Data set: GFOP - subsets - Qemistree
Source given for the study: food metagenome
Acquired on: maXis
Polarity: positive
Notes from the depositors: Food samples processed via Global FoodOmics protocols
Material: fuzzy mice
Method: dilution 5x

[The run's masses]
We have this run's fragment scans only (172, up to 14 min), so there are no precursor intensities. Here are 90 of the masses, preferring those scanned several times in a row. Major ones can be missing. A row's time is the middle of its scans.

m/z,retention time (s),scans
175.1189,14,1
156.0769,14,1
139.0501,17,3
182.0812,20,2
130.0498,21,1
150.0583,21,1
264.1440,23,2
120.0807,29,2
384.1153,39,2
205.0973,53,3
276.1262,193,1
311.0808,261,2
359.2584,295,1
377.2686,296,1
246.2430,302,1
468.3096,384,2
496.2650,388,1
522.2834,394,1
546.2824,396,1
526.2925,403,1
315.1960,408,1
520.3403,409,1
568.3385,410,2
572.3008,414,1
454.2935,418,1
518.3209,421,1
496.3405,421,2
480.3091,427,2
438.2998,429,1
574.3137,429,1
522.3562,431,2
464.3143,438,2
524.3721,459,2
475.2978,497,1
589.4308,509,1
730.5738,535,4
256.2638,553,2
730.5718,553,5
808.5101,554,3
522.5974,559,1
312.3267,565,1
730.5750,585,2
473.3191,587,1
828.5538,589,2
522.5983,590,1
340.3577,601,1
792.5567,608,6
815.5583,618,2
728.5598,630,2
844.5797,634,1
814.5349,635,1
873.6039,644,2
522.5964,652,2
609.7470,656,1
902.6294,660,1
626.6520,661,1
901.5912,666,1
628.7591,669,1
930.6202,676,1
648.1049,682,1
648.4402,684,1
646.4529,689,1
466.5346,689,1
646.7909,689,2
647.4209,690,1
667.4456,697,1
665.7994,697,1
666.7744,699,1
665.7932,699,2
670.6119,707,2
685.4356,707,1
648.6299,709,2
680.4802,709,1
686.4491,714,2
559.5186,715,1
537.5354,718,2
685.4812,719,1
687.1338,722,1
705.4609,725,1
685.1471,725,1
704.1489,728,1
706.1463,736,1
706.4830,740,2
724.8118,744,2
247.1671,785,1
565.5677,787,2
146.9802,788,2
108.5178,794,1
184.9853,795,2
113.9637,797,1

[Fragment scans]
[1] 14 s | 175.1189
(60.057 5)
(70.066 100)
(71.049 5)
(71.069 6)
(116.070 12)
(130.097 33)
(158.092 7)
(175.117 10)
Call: [M+H]+ of C6H14N4O2, probably Arginine, NC(N)=NCCCC(N)C(=O)O.
Candidates for C6H14N4O2 [M+H]+, with the chance of each:
Arginine, NC(N)=NCCCC(N)C(=O)O, p=0.85
other, p=0.15
Fragment ions:
175.117: C6H15N4O2+ (precursor)
158.092: C6H12N3O2+ (NH3 lost)
130.097: C5H12N3O+ (CH3NO lost)
116.070: C5H10NO2+ (piece *CCCC(N)C(=O)O)
71.049: C4H7O+
70.066: C4H8N+

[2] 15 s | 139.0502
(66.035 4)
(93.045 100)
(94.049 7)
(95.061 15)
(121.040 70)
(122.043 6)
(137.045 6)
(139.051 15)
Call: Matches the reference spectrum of Urocanic acid. Formula C6H6N2O2, ion [M+H]+, structure O=C(O)C=Cc1c[nH]cn1.
Fragment ions:
121.040: C6H5N2O+ (H2O lost)
95.061: C5H7N2+ (CO2 lost)
93.045: C5H5N2+ (CH2O2 lost)

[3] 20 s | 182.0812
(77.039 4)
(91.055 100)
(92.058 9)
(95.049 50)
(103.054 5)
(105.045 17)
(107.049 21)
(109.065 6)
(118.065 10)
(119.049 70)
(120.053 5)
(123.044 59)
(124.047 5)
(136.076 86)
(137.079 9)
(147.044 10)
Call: [M+H]+ of Tyrosine (C9H11NO3); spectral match. NC(Cc1ccc(O)cc1)C(=O)O.
Fragment ions:
147.044: C9H7O2+ (H2O + NH3 lost)
136.076: C8H10NO+ tyrosine immonium
123.044: C7H7O2+ (C2H5NO lost)
119.049: C8H7O+ (CH5NO2 lost)
118.065: C8H8N+ (CH2O2 + H2O lost)
109.065: C7H9O+ (piece *Cc1ccc(O)cc1)
107.049: C7H7O+ hydroxybenzyl
103.054: C8H7+ (CH5NO3 lost)
95.049: C6H7O+ (piece *c1ccc(O)cc1)
91.055: C7H7+ benzyl/tropylium
77.039: C6H5+ phenyl

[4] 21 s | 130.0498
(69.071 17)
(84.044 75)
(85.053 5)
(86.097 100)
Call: [M+H]+ of C5H7NO3, probably Pyroglutamic acid, O=C1CCC(C(=O)O)N1. Some main peaks are unassigned, so the spectrum may be mixed.

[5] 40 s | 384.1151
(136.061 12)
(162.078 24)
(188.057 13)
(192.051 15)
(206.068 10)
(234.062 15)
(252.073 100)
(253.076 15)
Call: S-N6-succinyladenosine, C14H17N5O8, [M+H]+, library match (level 2). SMILES O1C(CO)C(O)C(O)C1n1cnc2c(NC(CC(=O)O)C(=O)O)ncnc21.
Fragment ions:
252.073: C9H10N5O4+ (piece *n1cnc2c(NC(CC(=O)O)C(=O)O)ncnc21)
206.068: C8H8N5O2+
188.057: C8H6N5O+
162.078: C7H8N5+

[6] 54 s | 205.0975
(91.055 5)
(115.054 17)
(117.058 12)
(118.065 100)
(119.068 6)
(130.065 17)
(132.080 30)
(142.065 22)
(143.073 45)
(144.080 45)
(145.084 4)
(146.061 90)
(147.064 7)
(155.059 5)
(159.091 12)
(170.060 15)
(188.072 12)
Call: C11H12N2O2, seen as [M+H]+. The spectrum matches Tryptophan, NC(Cc1c[nH]c2ccccc12)C(=O)O (MSI level 2).
Fragment ions:
188.072: C11H10NO2+ (NH3 lost)
170.060: C11H8NO+ (H2O + NH3 lost)
159.091: C10H11N2+ tryptophan immonium
146.061: C9H8NO+ (C2H5NO lost)
144.080: C10H10N+ (CH3NO2 lost)
143.073: C10H9N+•
142.065: C10H8N+ (CH5NO2 lost)
132.080: C9H10N+ (piece *Cc1c[nH]c2ccccc12)
130.065: C9H8N+ indolylmethyl (quinolinium)
118.065: C8H8N+ (piece *c1c[nH]c2ccccc12)
117.058: C8H7N+•
115.054: C9H7+ (C2H6N2O2 lost)
91.055: C7H7+

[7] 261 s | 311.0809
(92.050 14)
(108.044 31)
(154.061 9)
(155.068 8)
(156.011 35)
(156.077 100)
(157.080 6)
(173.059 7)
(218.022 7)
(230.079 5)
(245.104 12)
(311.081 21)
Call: [M+H]+ of C12H14N4O4S, probably Sulfadimethoxine, COc1cc(NS(=O)(=O)c2ccc(N)cc2)nc(OC)n1. Class: Benzene and substituted derivatives.
Candidates for C12H14N4O4S [M+H]+, with the chance of each:
Sulfadimethoxine, COc1cc(NS(=O)(=O)c2ccc(N)cc2)nc(OC)n1, p=0.79
sulphamoprine, COc1cc(OC)nc(NS(=O)(=O)c2ccc(N)cc2)n1, p=0.09
Sulfadoxine, COc1ncnc(NS(=O)(=O)c2ccc(N)cc2)c1OC, p=0.05
other, p=0.07
Fragment ions:
311.081: C12H15N4O4S+ (precursor)
245.104: C12H13N4O2+ (H2O2S lost)
218.022: C6H8N3O4S+ (piece *S(=O)(=O)Nc1cc(OC)nc(OC)n1)
156.077: C6H10N3O2+ (piece *Nc1cc(OC)nc(OC)n1)
156.011: C6H6NO2S+ (piece *S(=O)(=O)c1ccc(N)cc1)
154.061: C6H8N3O2+ (piece *Nc1cc(OC)nc(OC)n1)
108.044: C6H6NO+
92.050: C6H6N+ (piece *c1ccc(N)cc1)

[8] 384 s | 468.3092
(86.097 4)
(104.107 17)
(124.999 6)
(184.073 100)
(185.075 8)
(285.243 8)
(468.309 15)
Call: lysophosphatidylcholine; LPC 14:0; C22H46NO7P; [M+H]+.
Fragment ions:
468.309: C22H47NO7P+ (precursor)
285.243: C17H33O3+
184.073: C5H15NO4P+
124.999: C2H6O4P+
104.107: C5H14NO+
86.097: C5H12N+

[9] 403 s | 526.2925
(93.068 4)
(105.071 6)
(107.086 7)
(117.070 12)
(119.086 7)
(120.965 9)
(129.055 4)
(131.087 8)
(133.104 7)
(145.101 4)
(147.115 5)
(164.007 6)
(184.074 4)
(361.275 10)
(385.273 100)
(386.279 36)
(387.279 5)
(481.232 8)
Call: Fragments are those of a lysophosphatidylethanolamine. Mass fits LPE 22:6, C27H44NO7P, as [M+H]+.
Fragment ions:
385.273: C25H37O3+
361.275: C23H37O3+
145.101: C11H13+
129.055: C6H9O3+
119.086: C9H11+
117.070: C9H9+
107.086: C8H11+

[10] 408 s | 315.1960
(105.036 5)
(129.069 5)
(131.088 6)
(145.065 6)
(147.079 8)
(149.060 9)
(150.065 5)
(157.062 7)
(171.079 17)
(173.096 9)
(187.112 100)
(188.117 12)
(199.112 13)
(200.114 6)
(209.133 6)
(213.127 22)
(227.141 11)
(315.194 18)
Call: [M+H]+, C20H26O3, CC(C)c1ccc2c(c1)C(=O)CC1C(C)(C(=O)O)CCCC21C, 1,4a-dimethyl-9-oxo-7-propan-2-yl-3,4,10,10a-tetrahydro-2H-phenanthrene-1-carboxylic acid [level 2] No standard was run, so an isomer is possible.
Fragment ions:
315.194: C20H27O3+ (precursor)
213.127: C15H17O+
209.133: C16H17+
199.112: C14H15O+
187.112: C13H15O+
173.096: C12H13O+
145.065: C10H9O+

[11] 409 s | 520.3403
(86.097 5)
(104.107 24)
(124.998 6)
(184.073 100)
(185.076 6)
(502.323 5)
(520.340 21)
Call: lysophosphatidylcholine; LPC 18:2; C26H50NO7P; [M+H]+.
Fragment ions:
520.340: C26H51NO7P+ (precursor)
184.073: C5H15NO4P+
104.107: C5H14NO+
86.097: C5H12N+

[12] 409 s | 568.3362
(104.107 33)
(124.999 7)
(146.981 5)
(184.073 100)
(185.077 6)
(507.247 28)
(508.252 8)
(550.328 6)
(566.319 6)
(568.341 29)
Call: Likely the lipid LPC 22:6 (C30H50NO7P, [M+H]+).
Fragment ions:
568.341: C30H51NO7P+ (precursor)
550.328: C30H49NO6P+ (H2O lost)
184.073: C5H15NO4P+
124.999: C2H6O4P+
104.107: C5H14NO+

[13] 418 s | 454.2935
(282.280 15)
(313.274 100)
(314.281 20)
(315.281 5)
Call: Likely the lipid LPE 16:0 (C21H44NO7P, [M+H]+).
Fragment ions:
313.274: C19H37O3+
282.280: C18H36NO+

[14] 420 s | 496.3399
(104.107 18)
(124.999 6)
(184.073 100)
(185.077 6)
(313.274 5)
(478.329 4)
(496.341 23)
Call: Level 3: LPC 16:0 | C24H50NO7P | [M+H]+. Branching and the place of the chain on the backbone are not determined.
Fragment ions:
496.341: C24H51NO7P+ (precursor)
478.329: C24H49NO6P+ (H2O lost)
313.274: C19H37O3+
184.073: C5H15NO4P+
124.999: C2H6O4P+
104.107: C5H14NO+

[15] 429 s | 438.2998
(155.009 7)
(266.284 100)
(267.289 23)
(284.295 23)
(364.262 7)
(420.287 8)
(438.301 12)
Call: Lipid LPE O-16:1 (C21H44NO6P, [M+H]+), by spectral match.
Fragment ions:
438.301: C21H45NO6P+ (precursor)
420.287: C21H43NO5P+ (H2O lost)
364.262: C18H39NO4P+ (C3H6O2 lost)
284.295: C18H38NO+
266.284: C18H36N+

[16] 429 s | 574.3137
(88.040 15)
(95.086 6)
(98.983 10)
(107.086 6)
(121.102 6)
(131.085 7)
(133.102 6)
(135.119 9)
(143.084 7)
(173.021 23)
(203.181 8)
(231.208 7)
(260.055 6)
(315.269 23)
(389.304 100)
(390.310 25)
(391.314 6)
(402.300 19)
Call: A weak lead: LPS 22:4, C28H48NO9P, [M+H]+.
Fragment ions:
402.300: C25H40NO3+
389.304: C25H41O3+
315.269: C22H35O+
260.055: C13H10NO5+
173.021: C3H10O6P+
131.085: C10H11+
121.102: C9H13+
107.086: C8H11+
98.983: H4O4P+
95.086: C7H11+

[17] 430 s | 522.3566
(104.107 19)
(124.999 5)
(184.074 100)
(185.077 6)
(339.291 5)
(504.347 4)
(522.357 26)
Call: [M+H]+ of LPC 18:1, C26H52NO7P (rule-based lipid annotation). Double-bond position and branching are not determined.
Fragment ions:
522.357: C26H53NO7P+ (precursor)
504.347: C26H51NO6P+ (H2O lost)
339.291: C21H39O3+
184.074: C5H15NO4P+
124.999: C2H6O4P+
104.107: C5H14NO+

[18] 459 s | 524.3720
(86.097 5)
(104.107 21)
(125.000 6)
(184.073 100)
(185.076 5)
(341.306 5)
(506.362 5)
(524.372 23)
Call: lysophosphatidylcholine; LPC 18:0; C26H54NO7P; [M+H]+.
Fragment ions:
524.372: C26H55NO7P+ (precursor)
506.362: C26H53NO6P+ (H2O lost)
341.306: C21H41O3+
184.073: C5H15NO4P+
125.000: C2H6O4P+
104.107: C5H14NO+
86.097: C5H12N+

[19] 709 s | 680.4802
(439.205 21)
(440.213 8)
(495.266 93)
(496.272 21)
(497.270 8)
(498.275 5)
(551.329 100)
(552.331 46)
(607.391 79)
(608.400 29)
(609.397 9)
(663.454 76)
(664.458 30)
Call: [M+NH4]+ of C42H63O4P, probably Tris(2,4-di-tert-butylphenyl)phosphate, CC(C)(C)c1ccc(OP(=O)(Oc2ccc(C(C)(C)C)cc2C(C)(C)C)Oc2ccc(C(C)(C)C)cc2C(C)(C)C)c(C(C)(C)C)c1.
Candidates for C42H63O4P [M+NH4]+, with the chance of each:
Tris(2,4-di-tert-butylphenyl)phosphate, CC(C)(C)c1ccc(OP(=O)(Oc2ccc(C(C)(C)C)cc2C(C)(C)C)Oc2ccc(C(C)(C)C)cc2C(C)(C)C)c(C(C)(C)C)c1, p=0.80
other, p=0.20
Fragment ions:
663.454: C42H64O4P+ (NH3 lost)
608.400: C38H57O4P+•
607.391: C38H56O4P+ (C4H11N lost)
551.329: C34H48O4P+
495.266: C30H40O4P+
439.205: C26H32O4P+

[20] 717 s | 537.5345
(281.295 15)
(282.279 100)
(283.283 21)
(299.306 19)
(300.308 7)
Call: Tentatively N-[2-(hexadecanoylamino)ethyl]hexadecanamide, CCCCCCCCCCCCCCCC(=O)NCCNC(=O)CCCCCCCCCCCCCCC or a related isomer (C34H68N2O2, [M+H]+). Class: Fatty Acyls.
Fragment ions:
299.306: C18H39N2O+
282.279: C18H36NO+
281.295: C18H37N2+

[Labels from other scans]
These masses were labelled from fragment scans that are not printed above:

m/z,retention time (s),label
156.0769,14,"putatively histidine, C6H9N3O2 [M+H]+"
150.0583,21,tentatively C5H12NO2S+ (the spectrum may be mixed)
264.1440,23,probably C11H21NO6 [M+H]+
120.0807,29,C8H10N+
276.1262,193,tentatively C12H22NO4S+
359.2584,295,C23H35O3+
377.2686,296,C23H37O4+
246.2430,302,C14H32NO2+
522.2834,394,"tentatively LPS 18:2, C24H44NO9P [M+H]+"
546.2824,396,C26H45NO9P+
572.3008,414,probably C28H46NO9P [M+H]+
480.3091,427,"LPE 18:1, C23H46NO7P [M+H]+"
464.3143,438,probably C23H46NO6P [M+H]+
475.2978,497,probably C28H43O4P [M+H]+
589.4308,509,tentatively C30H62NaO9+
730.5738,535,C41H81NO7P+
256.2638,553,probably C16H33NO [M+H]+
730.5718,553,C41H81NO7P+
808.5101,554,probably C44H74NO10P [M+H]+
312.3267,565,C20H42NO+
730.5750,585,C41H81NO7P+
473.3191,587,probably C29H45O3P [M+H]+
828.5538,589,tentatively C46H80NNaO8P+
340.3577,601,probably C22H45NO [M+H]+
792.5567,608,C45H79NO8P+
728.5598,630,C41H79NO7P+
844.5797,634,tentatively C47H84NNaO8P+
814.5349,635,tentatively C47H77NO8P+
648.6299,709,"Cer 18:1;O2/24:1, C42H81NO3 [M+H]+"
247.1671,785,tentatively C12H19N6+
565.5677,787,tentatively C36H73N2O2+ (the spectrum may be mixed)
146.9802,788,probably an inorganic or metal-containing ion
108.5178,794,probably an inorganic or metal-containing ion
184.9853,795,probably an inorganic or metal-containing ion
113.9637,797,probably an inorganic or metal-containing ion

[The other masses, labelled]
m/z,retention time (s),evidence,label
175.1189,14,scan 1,"likely Arginine, C6H14N4O2 [M+H]+"
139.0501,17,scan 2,"putatively Urocanic acid, C6H6N2O2 [M+H]+"
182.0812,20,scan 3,"putatively Tyrosine, C9H11NO3 [M+H]+"
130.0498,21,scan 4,"likely Pyroglutamic acid, C5H7NO3 [M+H]+ (the spectrum may be mixed)"
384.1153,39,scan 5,"putatively S-N6-succinyladenosine, C14H17N5O8 [M+H]+"
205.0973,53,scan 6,"putatively Tryptophan, C11H12N2O2 [M+H]+"
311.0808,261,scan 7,"likely Sulfadimethoxine, C12H14N4O4S [M+H]+, often an added standard"
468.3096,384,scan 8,"LPC 14:0, C22H46NO7P [M+H]+"
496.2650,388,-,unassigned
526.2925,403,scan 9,"LPE 22:6, C27H44NO7P [M+H]+"
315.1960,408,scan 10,"putatively 1,4a-dimethyl-9-oxo-7-propan-2-yl-3,4,10,10a-tetrahydro-2H-phenanthrene-1-carboxylic acid, C20H26O3 [M+H]+"
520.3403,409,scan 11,"LPC 18:2, C26H50NO7P [M+H]+"
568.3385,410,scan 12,"likely LPC 22:6, C30H50NO7P [M+H]+"
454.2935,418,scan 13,"likely LPE 16:0, C21H44NO7P [M+H]+"
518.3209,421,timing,probably [M+Na]+ of the molecule that gives 496.3405 (LPC 16:0)
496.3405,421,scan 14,"LPC 16:0, C24H50NO7P [M+H]+"
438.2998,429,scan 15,"putatively LPE O-16:1, C21H44NO6P [M+H]+"
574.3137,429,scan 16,"tentatively LPS 22:4, C28H48NO9P [M+H]+"
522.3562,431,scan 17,"LPC 18:1, C26H52NO7P [M+H]+"
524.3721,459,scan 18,"LPC 18:0, C26H54NO7P [M+H]+"
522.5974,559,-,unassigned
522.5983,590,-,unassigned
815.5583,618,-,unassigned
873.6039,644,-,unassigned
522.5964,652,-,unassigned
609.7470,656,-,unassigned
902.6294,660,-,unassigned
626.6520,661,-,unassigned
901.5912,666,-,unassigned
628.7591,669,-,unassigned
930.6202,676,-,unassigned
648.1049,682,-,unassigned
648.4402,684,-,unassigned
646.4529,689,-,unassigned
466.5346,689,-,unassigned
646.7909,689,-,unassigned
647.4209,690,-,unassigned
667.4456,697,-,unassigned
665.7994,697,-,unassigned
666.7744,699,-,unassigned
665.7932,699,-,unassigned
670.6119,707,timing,probably [M+Na]+ of the molecule that gives 648.6299 (Cer 18:1;O2/24:1)
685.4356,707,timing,"probably [M+Na]+ of the molecule that gives 680.4802 (likely Tris(2,4-di-tert-butylphenyl)phosphate), usually a lab contaminant"
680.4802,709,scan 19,"likely Tris(2,4-di-tert-butylphenyl)phosphate, C42H63O4P [M+NH4]+, usually a lab contaminant"
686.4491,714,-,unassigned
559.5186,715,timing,"probably [M+Na]+ of the molecule that gives 537.5354 (tentatively N-[2-(hexadecanoylamino)ethyl]hexadecanamide or an isomer), usually a lab contaminant"
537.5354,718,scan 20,"tentatively N-[2-(hexadecanoylamino)ethyl]hexadecanamide or an isomer, C34H68N2O2 [M+H]+, usually a lab contaminant"
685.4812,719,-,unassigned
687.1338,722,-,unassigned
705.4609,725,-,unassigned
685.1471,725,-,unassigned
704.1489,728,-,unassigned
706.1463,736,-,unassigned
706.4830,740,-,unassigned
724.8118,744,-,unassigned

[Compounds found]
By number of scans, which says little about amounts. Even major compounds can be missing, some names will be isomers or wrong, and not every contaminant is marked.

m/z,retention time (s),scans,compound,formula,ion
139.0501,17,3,putatively Urocanic acid,C6H6N2O2,[M+H]+
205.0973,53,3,putatively Tryptophan,C11H12N2O2,[M+H]+
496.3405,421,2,LPC 16:0,C24H50NO7P,[M+H]+
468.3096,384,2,LPC 14:0,C22H46NO7P,[M+H]+
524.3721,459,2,LPC 18:0,C26H54NO7P,[M+H]+
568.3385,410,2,likely LPC 22:6,C30H50NO7P,[M+H]+
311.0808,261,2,"likely Sulfadimethoxine, often an added standard",C12H14N4O4S,[M+H]+
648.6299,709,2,Cer 18:1;O2/24:1,C42H81NO3,[M+H]+
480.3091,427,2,LPE 18:1,C23H46NO7P,[M+H]+
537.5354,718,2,"tentatively N-[2-(hexadecanoylamino)ethyl]hexadecanamide or an isomer, usually a lab contaminant",C34H68N2O2,[M+H]+
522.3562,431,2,LPC 18:1,C26H52NO7P,[M+H]+
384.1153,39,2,putatively S-N6-succinyladenosine,C14H17N5O8,[M+H]+
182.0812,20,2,putatively Tyrosine,C9H11NO3,[M+H]+
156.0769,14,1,putatively histidine,C6H9N3O2,[M+H]+
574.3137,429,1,tentatively LPS 22:4,C28H48NO9P,[M+H]+
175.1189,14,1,likely Arginine,C6H14N4O2,[M+H]+
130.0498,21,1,likely Pyroglutamic acid (the spectrum may be mixed),C5H7NO3,[M+H]+
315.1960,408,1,"putatively 1,4a-dimethyl-9-oxo-7-propan-2-yl-3,4,10,10a-tetrahydro-2H-phenanthrene-1-carboxylic acid",C20H26O3,[M+H]+
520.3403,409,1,LPC 18:2,C26H50NO7P,[M+H]+
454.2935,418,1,likely LPE 16:0,C21H44NO7P,[M+H]+
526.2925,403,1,LPE 22:6,C27H44NO7P,[M+H]+
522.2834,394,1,tentatively LPS 18:2,C24H44NO9P,[M+H]+
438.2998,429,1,putatively LPE O-16:1,C21H44NO6P,[M+H]+
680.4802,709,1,"likely Tris(2,4-di-tert-butylphenyl)phosphate, usually a lab contaminant",C42H63O4P,[M+NH4]+